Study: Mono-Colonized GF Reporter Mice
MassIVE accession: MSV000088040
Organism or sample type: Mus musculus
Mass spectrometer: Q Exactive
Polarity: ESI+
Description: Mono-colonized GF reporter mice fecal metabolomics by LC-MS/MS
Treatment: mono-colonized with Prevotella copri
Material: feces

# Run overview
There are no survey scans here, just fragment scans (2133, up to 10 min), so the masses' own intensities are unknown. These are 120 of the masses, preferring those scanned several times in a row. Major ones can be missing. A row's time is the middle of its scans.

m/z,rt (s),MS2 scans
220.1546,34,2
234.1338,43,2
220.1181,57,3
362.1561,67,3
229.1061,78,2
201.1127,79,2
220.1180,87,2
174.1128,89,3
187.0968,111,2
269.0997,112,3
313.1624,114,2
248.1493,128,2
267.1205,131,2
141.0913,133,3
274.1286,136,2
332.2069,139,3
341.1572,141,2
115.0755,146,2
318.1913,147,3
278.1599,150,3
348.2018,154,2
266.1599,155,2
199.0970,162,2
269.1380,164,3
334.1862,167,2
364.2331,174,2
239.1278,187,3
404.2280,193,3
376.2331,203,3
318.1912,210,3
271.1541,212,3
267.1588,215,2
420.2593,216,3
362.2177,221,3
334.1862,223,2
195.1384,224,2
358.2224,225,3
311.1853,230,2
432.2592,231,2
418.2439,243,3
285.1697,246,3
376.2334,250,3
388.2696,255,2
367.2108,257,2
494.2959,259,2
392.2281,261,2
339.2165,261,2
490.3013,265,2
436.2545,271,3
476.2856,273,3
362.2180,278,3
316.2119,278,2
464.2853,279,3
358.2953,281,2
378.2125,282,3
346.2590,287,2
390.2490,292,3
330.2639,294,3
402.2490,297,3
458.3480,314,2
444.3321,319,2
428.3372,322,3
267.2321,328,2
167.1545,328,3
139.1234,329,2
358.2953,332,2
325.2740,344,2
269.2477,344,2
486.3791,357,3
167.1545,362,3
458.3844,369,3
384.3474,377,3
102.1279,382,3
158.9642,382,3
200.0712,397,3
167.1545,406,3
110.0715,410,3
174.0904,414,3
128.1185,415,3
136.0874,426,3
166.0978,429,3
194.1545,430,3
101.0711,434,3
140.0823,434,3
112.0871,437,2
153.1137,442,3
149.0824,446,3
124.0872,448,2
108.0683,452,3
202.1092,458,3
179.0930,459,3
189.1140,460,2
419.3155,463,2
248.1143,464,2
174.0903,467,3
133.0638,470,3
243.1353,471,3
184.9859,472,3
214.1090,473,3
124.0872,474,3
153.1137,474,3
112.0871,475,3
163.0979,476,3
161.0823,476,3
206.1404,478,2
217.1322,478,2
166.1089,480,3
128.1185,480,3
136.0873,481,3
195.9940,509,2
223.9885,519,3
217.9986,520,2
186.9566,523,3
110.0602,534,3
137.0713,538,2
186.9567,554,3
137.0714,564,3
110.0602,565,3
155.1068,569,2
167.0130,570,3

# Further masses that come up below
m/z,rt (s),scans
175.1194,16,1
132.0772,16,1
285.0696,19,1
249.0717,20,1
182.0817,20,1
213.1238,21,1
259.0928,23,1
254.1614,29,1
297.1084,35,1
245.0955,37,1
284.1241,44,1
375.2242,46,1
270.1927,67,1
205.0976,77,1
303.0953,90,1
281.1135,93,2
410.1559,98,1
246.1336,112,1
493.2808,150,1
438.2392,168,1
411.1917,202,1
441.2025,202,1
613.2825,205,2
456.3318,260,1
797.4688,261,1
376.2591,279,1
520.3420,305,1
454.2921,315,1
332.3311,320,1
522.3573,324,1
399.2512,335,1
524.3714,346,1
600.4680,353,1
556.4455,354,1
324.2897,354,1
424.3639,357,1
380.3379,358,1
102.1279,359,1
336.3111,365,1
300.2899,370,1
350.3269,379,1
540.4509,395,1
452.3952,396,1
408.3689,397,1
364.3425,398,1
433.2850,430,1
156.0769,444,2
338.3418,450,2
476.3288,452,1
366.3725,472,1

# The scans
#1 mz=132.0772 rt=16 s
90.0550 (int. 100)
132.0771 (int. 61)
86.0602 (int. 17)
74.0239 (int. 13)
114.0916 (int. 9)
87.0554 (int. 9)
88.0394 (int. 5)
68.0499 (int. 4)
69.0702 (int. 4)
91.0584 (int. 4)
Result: C4H9N3O2, [M+H]+: Creatine or an isomer (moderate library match). CN(CC(=O)O)C(=N)N. (Carboxylic acids and derivatives).
Peak assignments: 132.0771 C4H10N3O2+ precursor; 90.0550 C3H8NO2+ (loss of CH2N2); 87.0554 C3H7N2O+ (loss of CH3NO)

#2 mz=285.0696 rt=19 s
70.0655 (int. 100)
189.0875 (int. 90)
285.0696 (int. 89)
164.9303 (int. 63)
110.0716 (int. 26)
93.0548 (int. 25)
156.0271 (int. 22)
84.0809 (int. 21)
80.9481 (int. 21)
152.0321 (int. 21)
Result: [M+Na]+ of C9H14N2O7; a weak lead is Asp-Glu, NC(CC(=O)O)C(=O)NC(CCC(=O)O)C(=O)O or something close to it. Estimated probability 0.55.
Peak assignments: 285.0696 C9H14N2NaO7+ precursor; 189.0875 C7H13N2O4+ (loss of C2HNaO3); 156.0271 C4H7NNaO4+ (loss of C5H7NO3); 152.0321 C5H7NNaO3+ (loss of C4H7NO4); 93.0548 C3H9O3+ (loss of C6H5N2NaO4); 84.0809 C5H10N+; 70.0655 C4H8N+

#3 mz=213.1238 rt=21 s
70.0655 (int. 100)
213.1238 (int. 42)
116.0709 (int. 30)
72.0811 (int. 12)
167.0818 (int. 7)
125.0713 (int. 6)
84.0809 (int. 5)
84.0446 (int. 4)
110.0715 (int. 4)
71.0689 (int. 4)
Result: [M+H]+ of C10H16N2O3; a weak lead is Pro-Pro, O=C(O)C1CCCN1C(=O)C1CCCN1 or something close to it. Estimated probability 0.70. Likely class: Carboxylic acids and derivatives.
Peak assignments: 213.1238 C10H17N2O3+ precursor; 167.0818 C8H11N2O2+ (loss of C2H6O); 125.0713 C6H9N2O+ (loss of C4H8O2); 116.0709 C5H10NO2+ (loss of C5H7NO); 84.0809 C5H10N+ (loss of C5H7NO3); 84.0446 C4H6NO+ (loss of C6H11NO2); 72.0811 C4H10N+ (loss of C6H7NO3); 70.0655 C4H8N+ (loss of C6H9NO3)

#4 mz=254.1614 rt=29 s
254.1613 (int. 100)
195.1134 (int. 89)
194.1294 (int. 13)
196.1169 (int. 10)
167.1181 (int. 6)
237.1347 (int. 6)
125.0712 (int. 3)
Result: [M+H]+ of C11H19N5O2; a weak lead is Verpacamide A, NC(N)=NCCCC1NC(=O)C2CCCN2C1=O or something close to it. Estimated probability 0.60. Likely class: Carboxylic acids and derivatives.
Peak assignments: 254.1613 C11H20N5O2+ precursor; 237.1347 C11H17N4O2+ (loss of NH3); 195.1134 C10H15N2O2+ (loss of CH5N3); 194.1294 C10H16N3O+ (loss of CH4N2O); 167.1181 C9H15N2O+ (loss of C2H5N3O)

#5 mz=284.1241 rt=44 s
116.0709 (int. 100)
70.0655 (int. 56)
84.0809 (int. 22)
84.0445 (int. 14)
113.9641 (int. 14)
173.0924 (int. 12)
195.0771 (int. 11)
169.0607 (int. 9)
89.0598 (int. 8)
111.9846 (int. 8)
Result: [M+H]+ of C12H17N3O5; a weak lead is O=C1CCC(C(=O)NCC(=O)N2CCCC2C(=O)O)N1 or something close to it. Estimated probability 0.62.
Peak assignments: 195.0771 C9H11N2O3+ (loss of C3H7NO2); 173.0924 C7H13N2O3+ (loss of C5H5NO2); 169.0607 C7H9N2O3+ (loss of C5H9NO2); 116.0709 C5H10NO2+ (loss of C7H8N2O3); 89.0598 C4H9O2+ (loss of C8H9N3O3); 84.0809 C5H10N+; 84.0445 C4H6NO+; 70.0655 C4H8N+

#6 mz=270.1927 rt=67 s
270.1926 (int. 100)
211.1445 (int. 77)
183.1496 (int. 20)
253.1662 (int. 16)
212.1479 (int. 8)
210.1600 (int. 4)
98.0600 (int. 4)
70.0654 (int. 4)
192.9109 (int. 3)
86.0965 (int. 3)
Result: [M+H]+ of C12H23N5O2; a weak lead is cyclo(L-Leu-Arg), CC(C)CC1NC(=O)C(CCCNC(=N)N)NC1=O or something close to it. Estimated probability 0.51. Likely class: Carboxylic acids and derivatives.
Peak assignments: 270.1926 C12H24N5O2+ precursor; 253.1662 C12H21N4O2+ (loss of NH3); 211.1445 C11H19N2O2+ (loss of CH5N3); 210.1600 C11H20N3O+ (loss of CH4N2O); 183.1496 C10H19N2O+ (loss of C2H5N3O); 98.0600 C5H8NO+ (loss of C7H16N4O); 86.0965 C5H12N+ (loss of C7H12N4O2); 70.0654 C4H8N+
Structure candidates for C12H23N5O2 [M+H]+, most likely first: cyclo(L-Leu-Arg), CC(C)CC1NC(=O)C(CCCNC(=N)N)NC1=O: 0.36; CCC(C)C1NC(=O)C(CCCNC(=N)N)NC1=O (in silico): 0.08; none of these: 0.56

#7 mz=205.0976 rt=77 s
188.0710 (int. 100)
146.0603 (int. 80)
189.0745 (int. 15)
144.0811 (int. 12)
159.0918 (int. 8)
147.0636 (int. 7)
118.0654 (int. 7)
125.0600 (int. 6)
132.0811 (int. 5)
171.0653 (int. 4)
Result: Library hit: Tryptophan; C11H12N2O2; [M+H]+; NC(Cc1c[nH]c2ccccc12)C(=O)O. Alternative with the same formula: O=C(O)CNCc1c[nH]c2ccccc12. Belongs to Organoheterocyclic compounds / Indoles and derivatives.
Peak assignments: 188.0710 C11H10NO2+ (loss of NH3); 159.0918 C10H11N2+ (loss of CH2O2); 146.0603 C9H8NO+ (loss of C2H5NO); 144.0811 C10H10N+ (loss of CH3NO2); 132.0811 C9H10N+ (loss of C2H3NO2); 118.0654 C8H8N+ (loss of C3H5NO2)

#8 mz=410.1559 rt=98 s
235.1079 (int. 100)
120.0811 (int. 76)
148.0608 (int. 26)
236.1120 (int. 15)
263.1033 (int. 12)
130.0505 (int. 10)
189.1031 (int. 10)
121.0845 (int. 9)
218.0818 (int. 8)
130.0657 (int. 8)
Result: [M+H]+ of C18H23N3O8; a weak lead is Asp-Phe-Glu, NC(CC(=O)O)C(=O)NC(Cc1ccccc1)C(=O)NC(CCC(=O)O)C(=O)O or something close to it. Estimated probability 0.61.
Peak assignments: 263.1033 C13H15N2O4+ (loss of C5H9NO4); 235.1079 C12H15N2O3+ (loss of C6H9NO5); 218.0818 C12H12NO3+ (loss of C6H12N2O5); 189.1031 C11H13N2O+; 148.0608 C5H10NO4+; 130.0657 C9H8N+; 130.0505 C5H8NO3+; 120.0811 C8H10N+

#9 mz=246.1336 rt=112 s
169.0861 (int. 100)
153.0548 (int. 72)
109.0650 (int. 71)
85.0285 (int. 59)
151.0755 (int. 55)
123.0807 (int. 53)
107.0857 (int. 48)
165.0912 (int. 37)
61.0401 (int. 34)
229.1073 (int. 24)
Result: Level 3: CAR 4:1;O | C11H19NO5 | [M+H]+.
Peak assignments: 229.1073 C11H17O5+ (loss of NH3); 169.0861 C9H13O3+ (loss of C2H7NO2); 165.0912 C10H13O2+; 153.0548 C8H9O3+; 151.0755 C9H11O2+; 109.0650 C7H9O+ (loss of C4H11NO4); 107.0857 C8H11+ (loss of C3H9NO5); 85.0285 C4H5O2+ (loss of C7H15NO3)

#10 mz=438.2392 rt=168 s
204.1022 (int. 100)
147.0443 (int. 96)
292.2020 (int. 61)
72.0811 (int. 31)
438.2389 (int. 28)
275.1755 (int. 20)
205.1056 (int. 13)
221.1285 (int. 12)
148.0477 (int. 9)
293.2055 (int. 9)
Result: Formula C25H31N3O4, ion [M+H]+. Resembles Dicoumaroyl Spermidine (C(CCCNCCCNC(=O)C=Cc1ccc(O)cc1)NC(=O)C=Cc1ccc(O)cc1) but not peak for peak; possibly an isomer. Class: Benzenoids > Benzene and substituted derivatives.
Peak assignments: 438.2389 C25H32N3O4+ precursor; 292.2020 C16H26N3O2+ (loss of C9H6O2); 275.1755 C16H23N2O2+ (loss of C9H9NO2); 221.1285 C12H17N2O2+; 204.1022 C12H14NO2+; 147.0443 C9H7O2+; 72.0811 C4H10N+

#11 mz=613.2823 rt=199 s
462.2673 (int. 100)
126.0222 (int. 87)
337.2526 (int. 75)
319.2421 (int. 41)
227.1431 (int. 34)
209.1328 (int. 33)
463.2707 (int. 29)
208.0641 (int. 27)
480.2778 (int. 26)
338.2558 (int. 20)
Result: [M+NH4]+ of C26H45NO10S2; a weak lead is 3-Sulfocholyltaurine, CC(CCC(=O)NCCS(=O)(=O)O)C1CCC2C3C(O)CC4CC(OS(=O)(=O)O)CCC4(C)C3CC(O)C12C or something close to it. Estimated probability 0.52. Likely class: Steroids and steroid derivatives.
Peak assignments: 227.1431 C16H19O+; 208.0641 C7H14NO4S+; 126.0222 C2H8NO3S+
Structure candidates for C26H45NO10S2 [M+NH4]+, most likely first: 3-Sulfocholyltaurine, CC(CCC(=O)NCCS(=O)(=O)O)C1CCC2C3C(O)CC4CC(OS(=O)(=O)O)CCC4(C)C3CC(O)C12C: 0.36; CC(CCC(=O)NCCS(=O)(=O)O)C1CCC2C3C(OS(=O)(=O)O)CC4CC(O)CCC4(C)C3CC(O)C12C: 0.10; none of these: 0.54

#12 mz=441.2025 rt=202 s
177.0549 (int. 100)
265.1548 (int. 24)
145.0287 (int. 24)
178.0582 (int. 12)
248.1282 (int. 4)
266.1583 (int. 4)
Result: Diferuloyl putrescine, C24H28N2O6, [M+H]+, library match (level 2). SMILES COc1cc(C=CC(=O)NCCCCNC(=O)C=Cc2ccc(O)c(OC)c2)ccc1O. Class: Benzenoids / Phenols.
Peak assignments: 265.1548 C14H21N2O3+ (*NCCCCNC(=O)C=Cc1ccc(O)c(OC)c1); 248.1282 C14H18NO3+ (*CCCCNC(=O)C=Cc1ccc(O)c(OC)c1); 177.0549 C10H9O3+ feruloyl acylium; 145.0287 C9H5O2+

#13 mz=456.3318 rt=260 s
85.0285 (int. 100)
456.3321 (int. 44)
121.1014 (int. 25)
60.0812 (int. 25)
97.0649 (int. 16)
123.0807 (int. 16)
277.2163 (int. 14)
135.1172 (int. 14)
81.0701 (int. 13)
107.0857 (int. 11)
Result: acylcarnitine; CAR 18:2;O2; C25H45NO6; [M+H]+.
Peak assignments: 456.3321 C25H46NO6+ precursor; 277.2163 C18H29O2+ (loss of C7H17NO4); 135.1172 C10H15+; 107.0857 C8H11+; 97.0649 C6H9O+; 85.0285 C4H5O2+; 81.0701 C6H9+; 60.0812 C3H10N+

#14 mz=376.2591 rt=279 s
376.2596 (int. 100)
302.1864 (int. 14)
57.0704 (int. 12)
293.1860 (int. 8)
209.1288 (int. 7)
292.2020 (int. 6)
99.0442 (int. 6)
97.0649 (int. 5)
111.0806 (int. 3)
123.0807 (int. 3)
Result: Tentatively CC(C)(C)C(=O)Nc1cc(NC(=O)C(C)(C)C)cc(NC(=O)C(C)(C)C)c1 (C21H33N3O3, [M+H]+). Estimated probability 0.57.
Peak assignments: 376.2596 C21H34N3O3+ precursor; 302.1864 C17H24N3O2+ (loss of C4H10O); 293.1860 C16H25N2O3+ (loss of C5H9N); 292.2020 C16H26N3O2+ (loss of C5H8O); 209.1288 C11H17N2O2+ (loss of C10H17NO); 111.0806 C7H11O+; 99.0442 C5H7O2+; 97.0649 C6H9O+; 57.0704 C4H9+
Structure candidates for C21H33N3O3 [M+H]+, most likely first: CC(C)(C)C(=O)Nc1cc(NC(=O)C(C)(C)C)cc(NC(=O)C(C)(C)C)c1: 0.57; CC(C)(C)C(=O)Nc1cccc(NC(=O)C(C)(C)C)c1NC(=O)C(C)(C)C: 0.04; none of these: 0.39

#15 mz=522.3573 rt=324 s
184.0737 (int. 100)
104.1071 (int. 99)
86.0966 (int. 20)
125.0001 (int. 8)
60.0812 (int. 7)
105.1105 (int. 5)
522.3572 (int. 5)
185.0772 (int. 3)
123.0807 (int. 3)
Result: lysophosphatidylcholine; LPC 18:1; C26H52NO7P; [M+H]+.
Peak assignments: 522.3572 C26H53NO7P+ precursor; 184.0737 C5H15NO4P+; 125.0001 C2H6O4P+; 104.1071 C5H14NO+; 86.0966 C5H12N+; 60.0812 C3H10N+

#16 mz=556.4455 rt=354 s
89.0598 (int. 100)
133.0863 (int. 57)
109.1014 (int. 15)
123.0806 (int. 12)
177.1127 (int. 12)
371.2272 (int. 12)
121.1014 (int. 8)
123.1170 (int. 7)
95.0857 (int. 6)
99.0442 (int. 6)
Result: [M+NH4]+ of C28H58O9; a weak lead is Octaethylene glycol monododecyl ether, CCCCCCCCCCCCOCCOCCOCCOCCOCCOCCOCCOCCO or something close to it. A better scan would help confirm this. Estimated probability 0.55.
Peak assignments: 371.2272 C16H35O9+ (loss of C12H27N); 177.1127 C8H17O4+; 133.0863 C6H13O3+; 123.1170 C9H15+; 109.1014 C8H13+; 99.0442 C5H7O2+; 95.0857 C7H11+; 89.0598 C4H9O2+

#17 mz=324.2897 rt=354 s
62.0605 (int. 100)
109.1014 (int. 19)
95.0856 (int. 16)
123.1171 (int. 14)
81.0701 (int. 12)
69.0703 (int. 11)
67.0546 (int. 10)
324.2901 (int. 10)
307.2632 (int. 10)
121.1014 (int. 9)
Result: Lipid: NAE 18:2 (C20H37NO2, [M+H]+).
Peak assignments: 324.2901 C20H38NO2+ precursor; 307.2632 C20H35O2+ (loss of NH3); 123.1171 C9H15+; 109.1014 C8H13+; 95.0856 C7H11+; 81.0701 C6H9+; 69.0703 C5H9+; 67.0546 C5H7+; 62.0605 C2H8NO+

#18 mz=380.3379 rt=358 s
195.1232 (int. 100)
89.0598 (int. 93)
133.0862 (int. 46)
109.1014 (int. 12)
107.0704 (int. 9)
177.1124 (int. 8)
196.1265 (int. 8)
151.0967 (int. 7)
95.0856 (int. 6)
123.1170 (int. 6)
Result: [M+NH4]+ of C20H42O5; a weak lead is 3,6,9,12-Tetraoxatetracosan-1-ol, CCCCCCCCCCCCOCCOCCOCCOCCO or something close to it. Estimated probability 0.68. Likely class: Organooxygen compounds.
Peak assignments: 195.1232 C8H19O5+ (loss of C12H27N); 151.0967 C6H15O4+; 123.1170 C9H15+; 109.1014 C8H13+; 107.0704 C4H11O3+; 95.0856 C7H11+

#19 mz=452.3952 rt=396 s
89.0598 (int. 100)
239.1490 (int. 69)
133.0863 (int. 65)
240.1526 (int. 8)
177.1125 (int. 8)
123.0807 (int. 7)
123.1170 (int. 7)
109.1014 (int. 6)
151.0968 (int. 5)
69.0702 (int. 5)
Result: Likely CCCCCCCCCCCCCCOCCOCCOCCOCCOCCO or a close isomer (C24H50O6, [M+NH4]+). Estimated probability 0.73. Likely class: Organooxygen compounds.
Peak assignments: 239.1490 C10H23O6+; 151.0968 C6H15O4+; 123.1170 C9H15+; 109.1014 C8H13+; 69.0702 C5H9+

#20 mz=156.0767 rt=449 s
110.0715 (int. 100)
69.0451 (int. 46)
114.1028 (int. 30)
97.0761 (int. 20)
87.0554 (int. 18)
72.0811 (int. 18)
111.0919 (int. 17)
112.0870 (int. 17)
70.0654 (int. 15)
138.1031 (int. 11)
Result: Tentatively histidine, NC(Cc1c[nH]cn1)C(=O)O (C6H9N3O2, [M+H]+). Estimated probability 0.63.
Peak assignments: 112.0870 C5H10N3+ (loss of CO2); 110.0715 C5H8N3+ (loss of CH2O2); 97.0761 C5H9N2+ (loss of CHNO2); 87.0554 C3H7N2O+ (loss of C3H3NO); 72.0811 C4H10N+ (loss of C2N2O2); 70.0654 C4H8N+ (loss of C2H2N2O2); 69.0451 C3H5N2+ (loss of C3H5NO2)
Structure candidates for C6H9N3O2 [M+H]+, most likely first: histidine, NC(Cc1c[nH]cn1)C(=O)O: 0.63; none of these: 0.37

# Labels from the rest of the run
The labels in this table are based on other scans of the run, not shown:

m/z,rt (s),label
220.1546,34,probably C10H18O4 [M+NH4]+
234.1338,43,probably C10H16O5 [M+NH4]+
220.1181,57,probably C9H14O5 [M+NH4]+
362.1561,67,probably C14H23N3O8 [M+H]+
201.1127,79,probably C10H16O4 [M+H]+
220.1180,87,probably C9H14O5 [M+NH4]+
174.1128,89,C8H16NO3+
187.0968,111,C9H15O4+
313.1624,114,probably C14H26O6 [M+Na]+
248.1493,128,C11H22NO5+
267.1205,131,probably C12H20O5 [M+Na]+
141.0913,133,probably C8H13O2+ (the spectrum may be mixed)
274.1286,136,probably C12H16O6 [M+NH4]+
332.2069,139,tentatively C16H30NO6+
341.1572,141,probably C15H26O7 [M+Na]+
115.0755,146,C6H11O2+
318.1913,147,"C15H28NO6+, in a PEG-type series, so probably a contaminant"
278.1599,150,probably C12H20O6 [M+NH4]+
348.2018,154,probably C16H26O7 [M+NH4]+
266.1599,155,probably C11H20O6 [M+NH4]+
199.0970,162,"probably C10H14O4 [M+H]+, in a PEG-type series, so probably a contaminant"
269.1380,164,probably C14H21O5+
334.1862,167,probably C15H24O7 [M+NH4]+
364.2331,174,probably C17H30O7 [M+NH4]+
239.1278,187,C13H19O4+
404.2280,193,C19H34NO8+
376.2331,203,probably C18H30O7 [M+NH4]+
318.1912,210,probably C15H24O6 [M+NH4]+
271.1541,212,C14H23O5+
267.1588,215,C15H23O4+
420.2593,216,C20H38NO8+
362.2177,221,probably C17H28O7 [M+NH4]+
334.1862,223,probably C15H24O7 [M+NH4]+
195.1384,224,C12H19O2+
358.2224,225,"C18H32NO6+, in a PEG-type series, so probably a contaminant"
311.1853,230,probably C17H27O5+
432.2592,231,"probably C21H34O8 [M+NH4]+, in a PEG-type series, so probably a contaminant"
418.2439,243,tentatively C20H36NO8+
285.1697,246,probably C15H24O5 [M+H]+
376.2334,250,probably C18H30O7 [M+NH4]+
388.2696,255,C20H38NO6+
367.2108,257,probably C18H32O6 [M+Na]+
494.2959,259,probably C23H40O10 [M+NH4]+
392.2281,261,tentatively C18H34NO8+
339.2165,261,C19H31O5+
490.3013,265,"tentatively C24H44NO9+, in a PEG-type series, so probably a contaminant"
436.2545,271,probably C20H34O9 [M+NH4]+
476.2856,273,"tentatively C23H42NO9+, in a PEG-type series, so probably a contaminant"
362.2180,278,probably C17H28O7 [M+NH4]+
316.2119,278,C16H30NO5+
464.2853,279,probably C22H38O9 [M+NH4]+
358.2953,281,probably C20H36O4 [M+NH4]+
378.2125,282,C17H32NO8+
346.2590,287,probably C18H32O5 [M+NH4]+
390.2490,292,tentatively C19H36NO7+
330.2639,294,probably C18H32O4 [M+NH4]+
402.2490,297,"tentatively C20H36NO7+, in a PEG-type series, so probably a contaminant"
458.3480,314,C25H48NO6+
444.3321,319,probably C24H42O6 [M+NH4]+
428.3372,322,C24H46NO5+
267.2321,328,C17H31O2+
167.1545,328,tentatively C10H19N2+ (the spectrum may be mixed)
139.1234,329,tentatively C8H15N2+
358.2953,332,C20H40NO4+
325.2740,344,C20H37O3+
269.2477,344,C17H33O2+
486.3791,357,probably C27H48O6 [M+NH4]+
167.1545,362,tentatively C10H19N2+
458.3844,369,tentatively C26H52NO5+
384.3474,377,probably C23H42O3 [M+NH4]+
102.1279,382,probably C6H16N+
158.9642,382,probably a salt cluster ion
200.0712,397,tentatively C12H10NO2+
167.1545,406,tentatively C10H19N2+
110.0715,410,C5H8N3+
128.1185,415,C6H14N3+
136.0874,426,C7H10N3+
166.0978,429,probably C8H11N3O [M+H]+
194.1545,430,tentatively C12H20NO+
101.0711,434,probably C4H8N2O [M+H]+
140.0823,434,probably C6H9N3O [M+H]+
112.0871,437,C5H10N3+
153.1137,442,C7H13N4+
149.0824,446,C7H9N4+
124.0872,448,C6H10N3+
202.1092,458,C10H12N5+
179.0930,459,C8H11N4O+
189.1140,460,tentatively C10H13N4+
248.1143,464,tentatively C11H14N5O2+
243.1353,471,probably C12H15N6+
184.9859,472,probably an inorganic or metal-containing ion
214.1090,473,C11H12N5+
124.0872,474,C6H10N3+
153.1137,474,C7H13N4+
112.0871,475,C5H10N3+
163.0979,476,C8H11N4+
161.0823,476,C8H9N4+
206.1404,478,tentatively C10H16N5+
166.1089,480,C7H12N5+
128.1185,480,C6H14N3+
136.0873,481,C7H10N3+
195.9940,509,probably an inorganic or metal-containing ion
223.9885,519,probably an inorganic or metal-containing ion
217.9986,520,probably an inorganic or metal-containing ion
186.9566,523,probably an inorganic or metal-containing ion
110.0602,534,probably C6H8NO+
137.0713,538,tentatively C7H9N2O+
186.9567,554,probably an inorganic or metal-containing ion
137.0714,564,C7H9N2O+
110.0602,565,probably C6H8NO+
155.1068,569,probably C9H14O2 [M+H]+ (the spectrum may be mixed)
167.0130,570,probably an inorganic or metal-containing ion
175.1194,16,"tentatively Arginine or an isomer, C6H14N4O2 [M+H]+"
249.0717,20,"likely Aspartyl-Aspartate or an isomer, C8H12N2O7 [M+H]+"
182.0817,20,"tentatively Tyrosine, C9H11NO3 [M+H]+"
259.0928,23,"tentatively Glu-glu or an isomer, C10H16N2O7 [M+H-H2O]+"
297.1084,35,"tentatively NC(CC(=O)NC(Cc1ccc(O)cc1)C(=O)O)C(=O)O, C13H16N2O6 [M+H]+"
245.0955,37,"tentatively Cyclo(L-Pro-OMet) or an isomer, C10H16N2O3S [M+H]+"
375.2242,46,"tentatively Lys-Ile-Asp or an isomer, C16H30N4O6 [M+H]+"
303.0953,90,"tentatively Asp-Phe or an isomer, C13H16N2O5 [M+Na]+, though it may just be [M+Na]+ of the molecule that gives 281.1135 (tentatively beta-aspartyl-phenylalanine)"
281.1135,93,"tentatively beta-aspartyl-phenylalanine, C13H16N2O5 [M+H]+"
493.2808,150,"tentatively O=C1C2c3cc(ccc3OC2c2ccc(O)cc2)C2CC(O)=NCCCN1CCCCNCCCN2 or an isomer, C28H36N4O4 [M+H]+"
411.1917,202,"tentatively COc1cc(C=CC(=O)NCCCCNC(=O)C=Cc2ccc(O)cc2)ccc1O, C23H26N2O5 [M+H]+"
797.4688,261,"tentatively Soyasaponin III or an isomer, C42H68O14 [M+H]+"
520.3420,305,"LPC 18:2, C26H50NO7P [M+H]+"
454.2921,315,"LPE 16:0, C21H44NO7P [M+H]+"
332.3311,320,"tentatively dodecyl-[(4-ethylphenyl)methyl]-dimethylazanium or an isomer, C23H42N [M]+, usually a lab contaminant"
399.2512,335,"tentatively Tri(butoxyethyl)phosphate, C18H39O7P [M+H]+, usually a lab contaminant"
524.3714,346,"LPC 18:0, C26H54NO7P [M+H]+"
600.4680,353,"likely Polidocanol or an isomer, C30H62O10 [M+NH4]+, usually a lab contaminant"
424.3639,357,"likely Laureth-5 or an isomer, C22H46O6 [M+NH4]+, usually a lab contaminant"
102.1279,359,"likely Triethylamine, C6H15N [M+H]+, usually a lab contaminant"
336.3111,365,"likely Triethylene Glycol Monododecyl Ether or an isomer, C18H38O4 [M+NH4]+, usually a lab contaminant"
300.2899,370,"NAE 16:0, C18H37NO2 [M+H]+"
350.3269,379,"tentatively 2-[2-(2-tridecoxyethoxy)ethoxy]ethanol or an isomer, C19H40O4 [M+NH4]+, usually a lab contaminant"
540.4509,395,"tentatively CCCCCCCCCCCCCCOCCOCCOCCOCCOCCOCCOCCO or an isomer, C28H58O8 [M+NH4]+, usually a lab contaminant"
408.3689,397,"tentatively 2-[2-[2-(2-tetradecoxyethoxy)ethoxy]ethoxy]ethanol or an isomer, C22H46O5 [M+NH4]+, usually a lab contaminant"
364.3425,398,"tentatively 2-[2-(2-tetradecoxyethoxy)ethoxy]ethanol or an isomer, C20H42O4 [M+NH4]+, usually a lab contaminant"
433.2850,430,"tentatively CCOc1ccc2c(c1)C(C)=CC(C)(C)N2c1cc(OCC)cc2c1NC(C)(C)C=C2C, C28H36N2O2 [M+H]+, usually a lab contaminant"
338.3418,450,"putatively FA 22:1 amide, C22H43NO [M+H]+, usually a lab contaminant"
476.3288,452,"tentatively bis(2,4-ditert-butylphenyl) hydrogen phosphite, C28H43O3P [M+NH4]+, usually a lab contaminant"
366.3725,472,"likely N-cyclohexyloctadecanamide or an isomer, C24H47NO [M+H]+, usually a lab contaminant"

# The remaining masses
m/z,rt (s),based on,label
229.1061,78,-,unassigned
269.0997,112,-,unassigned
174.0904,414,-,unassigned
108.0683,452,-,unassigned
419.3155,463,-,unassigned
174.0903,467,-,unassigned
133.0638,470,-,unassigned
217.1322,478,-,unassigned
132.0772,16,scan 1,"tentatively Creatine or an isomer, C4H9N3O2 [M+H]+"
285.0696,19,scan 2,"tentatively Asp-Glu or an isomer, C9H14N2O7 [M+Na]+"
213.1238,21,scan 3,"tentatively Pro-Pro or an isomer, C10H16N2O3 [M+H]+"
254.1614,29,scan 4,"tentatively Verpacamide A or an isomer, C11H19N5O2 [M+H]+"
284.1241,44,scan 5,"tentatively O=C1CCC(C(=O)NCC(=O)N2CCCC2C(=O)O)N1 or an isomer, C12H17N3O5 [M+H]+"
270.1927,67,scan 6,"tentatively cyclo(L-Leu-Arg) or an isomer, C12H23N5O2 [M+H]+"
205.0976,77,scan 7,"putatively Tryptophan or an isomer, C11H12N2O2 [M+H]+"
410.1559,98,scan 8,"tentatively Asp-Phe-Glu or an isomer, C18H23N3O8 [M+H]+"
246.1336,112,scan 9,"CAR 4:1;O, C11H19NO5 [M+H]+"
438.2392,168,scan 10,"tentatively Dicoumaroyl Spermidine or an isomer, C25H31N3O4 [M+H]+"
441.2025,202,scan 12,"putatively Diferuloyl putrescine, C24H28N2O6 [M+H]+"
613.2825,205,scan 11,"tentatively 3-Sulfocholyltaurine or an isomer, C26H45NO10S2 [M+NH4]+"
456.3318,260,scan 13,"CAR 18:2;O2, C25H45NO6 [M+H]+"
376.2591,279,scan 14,"tentatively CC(C)(C)C(=O)Nc1cc(NC(=O)C(C)(C)C)cc(NC(=O)C(C)(C)C)c1, C21H33N3O3 [M+H]+, usually a lab contaminant"
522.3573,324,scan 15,"LPC 18:1, C26H52NO7P [M+H]+"
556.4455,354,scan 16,"tentatively Octaethylene glycol monododecyl ether or an isomer, C28H58O9 [M+NH4]+, usually a lab contaminant"
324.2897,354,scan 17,"NAE 18:2, C20H37NO2 [M+H]+"
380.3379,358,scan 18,"tentatively 3,6,9,12-Tetraoxatetracosan-1-ol or an isomer, C20H42O5 [M+NH4]+, usually a lab contaminant"
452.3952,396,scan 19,"likely CCCCCCCCCCCCCCOCCOCCOCCOCCOCCO or an isomer, C24H50O6 [M+NH4]+, usually a lab contaminant"
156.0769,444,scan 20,"tentatively histidine, C6H9N3O2 [M+H]+"

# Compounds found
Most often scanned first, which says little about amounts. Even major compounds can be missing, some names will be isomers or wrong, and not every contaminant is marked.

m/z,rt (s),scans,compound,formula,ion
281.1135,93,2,tentatively beta-aspartyl-phenylalanine,C13H16N2O5,[M+H]+
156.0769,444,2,tentatively histidine,C6H9N3O2,[M+H]+
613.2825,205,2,tentatively 3-Sulfocholyltaurine or an isomer,C26H45NO10S2,[M+NH4]+
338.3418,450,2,"putatively FA 22:1 amide, usually a lab contaminant",C22H43NO,[M+H]+
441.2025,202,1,putatively Diferuloyl putrescine,C24H28N2O6,[M+H]+
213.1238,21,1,tentatively Pro-Pro or an isomer,C10H16N2O3,[M+H]+
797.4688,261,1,tentatively Soyasaponin III or an isomer,C42H68O14,[M+H]+
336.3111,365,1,"likely Triethylene Glycol Monododecyl Ether or an isomer, usually a lab contaminant",C18H38O4,[M+NH4]+
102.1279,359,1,"likely Triethylamine, usually a lab contaminant",C6H15N,[M+H]+
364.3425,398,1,"tentatively 2-[2-(2-tetradecoxyethoxy)ethoxy]ethanol or an isomer, usually a lab contaminant",C20H42O4,[M+NH4]+
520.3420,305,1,LPC 18:2,C26H50NO7P,[M+H]+
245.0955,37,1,tentatively Cyclo(L-Pro-OMet) or an isomer,C10H16N2O3S,[M+H]+
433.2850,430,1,"tentatively CCOc1ccc2c(c1)C(C)=CC(C)(C)N2c1cc(OCC)cc2c1NC(C)(C)C=C2C, usually a lab contaminant",C28H36N2O2,[M+H]+
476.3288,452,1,"tentatively bis(2,4-ditert-butylphenyl) hydrogen phosphite, usually a lab contaminant",C28H43O3P,[M+NH4]+
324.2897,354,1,NAE 18:2,C20H37NO2,[M+H]+
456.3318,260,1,CAR 18:2;O2,C25H45NO6,[M+H]+
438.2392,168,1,tentatively Dicoumaroyl Spermidine or an isomer,C25H31N3O4,[M+H]+
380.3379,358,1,"tentatively 3,6,9,12-Tetraoxatetracosan-1-ol or an isomer, usually a lab contaminant",C20H42O5,[M+NH4]+
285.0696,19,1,tentatively Asp-Glu or an isomer,C9H14N2O7,[M+Na]+
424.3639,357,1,"likely Laureth-5 or an isomer, usually a lab contaminant",C22H46O6,[M+NH4]+
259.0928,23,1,tentatively Glu-glu or an isomer,C10H16N2O7,[M+H-H2O]+
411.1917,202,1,tentatively COc1cc(C=CC(=O)NCCCCNC(=O)C=Cc2ccc(O)cc2)ccc1O,C23H26N2O5,[M+H]+
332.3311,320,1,"tentatively dodecyl-[(4-ethylphenyl)methyl]-dimethylazanium or an isomer, usually a lab contaminant",C23H42N,[M]+
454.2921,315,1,LPE 16:0,C21H44NO7P,[M+H]+
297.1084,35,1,tentatively NC(CC(=O)NC(Cc1ccc(O)cc1)C(=O)O)C(=O)O,C13H16N2O6,[M+H]+
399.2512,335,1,"tentatively Tri(butoxyethyl)phosphate, usually a lab contaminant",C18H39O7P,[M+H]+
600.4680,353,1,"likely Polidocanol or an isomer, usually a lab contaminant",C30H62O10,[M+NH4]+
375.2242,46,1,tentatively Lys-Ile-Asp or an isomer,C16H30N4O6,[M+H]+
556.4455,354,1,"tentatively Octaethylene glycol monododecyl ether or an isomer, usually a lab contaminant",C28H58O9,[M+NH4]+
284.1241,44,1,tentatively O=C1CCC(C(=O)NCC(=O)N2CCCC2C(=O)O)N1 or an isomer,C12H17N3O5,[M+H]+
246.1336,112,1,CAR 4:1;O,C11H19NO5,[M+H]+
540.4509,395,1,"tentatively CCCCCCCCCCCCCCOCCOCCOCCOCCOCCOCCOCCO or an isomer, usually a lab contaminant",C28H58O8,[M+NH4]+
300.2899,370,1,NAE 16:0,C18H37NO2,[M+H]+
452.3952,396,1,"likely CCCCCCCCCCCCCCOCCOCCOCCOCCOCCO or an isomer, usually a lab contaminant",C24H50O6,[M+NH4]+
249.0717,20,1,likely Aspartyl-Aspartate or an isomer,C8H12N2O7,[M+H]+
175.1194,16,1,tentatively Arginine or an isomer,C6H14N4O2,[M+H]+
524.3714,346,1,LPC 18:0,C26H54NO7P,[M+H]+
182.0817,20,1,tentatively Tyrosine,C9H11NO3,[M+H]+
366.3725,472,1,"likely N-cyclohexyloctadecanamide or an isomer, usually a lab contaminant",C24H47NO,[M+H]+
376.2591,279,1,"tentatively CC(C)(C)C(=O)Nc1cc(NC(=O)C(C)(C)C)cc(NC(=O)C(C)(C)C)c1, usually a lab contaminant",C21H33N3O3,[M+H]+
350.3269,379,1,"tentatively 2-[2-(2-tridecoxyethoxy)ethoxy]ethanol or an isomer, usually a lab contaminant",C19H40O4,[M+NH4]+
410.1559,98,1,tentatively Asp-Phe-Glu or an isomer,C18H23N3O8,[M+H]+
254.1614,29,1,tentatively Verpacamide A or an isomer,C11H19N5O2,[M+H]+
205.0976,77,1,putatively Tryptophan or an isomer,C11H12N2O2,[M+H]+
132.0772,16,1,tentatively Creatine or an isomer,C4H9N3O2,[M+H]+
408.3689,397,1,"tentatively 2-[2-[2-(2-tetradecoxyethoxy)ethoxy]ethoxy]ethanol or an isomer, usually a lab contaminant",C22H46O5,[M+NH4]+
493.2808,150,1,tentatively O=C1C2c3cc(ccc3OC2c2ccc(O)cc2)C2CC(O)=NCCCN1CCCCNCCCN2 or an isomer,C28H36N4O4,[M+H]+
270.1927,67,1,tentatively cyclo(L-Leu-Arg) or an isomer,C12H23N5O2,[M+H]+
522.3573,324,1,LPC 18:1,C26H52NO7P,[M+H]+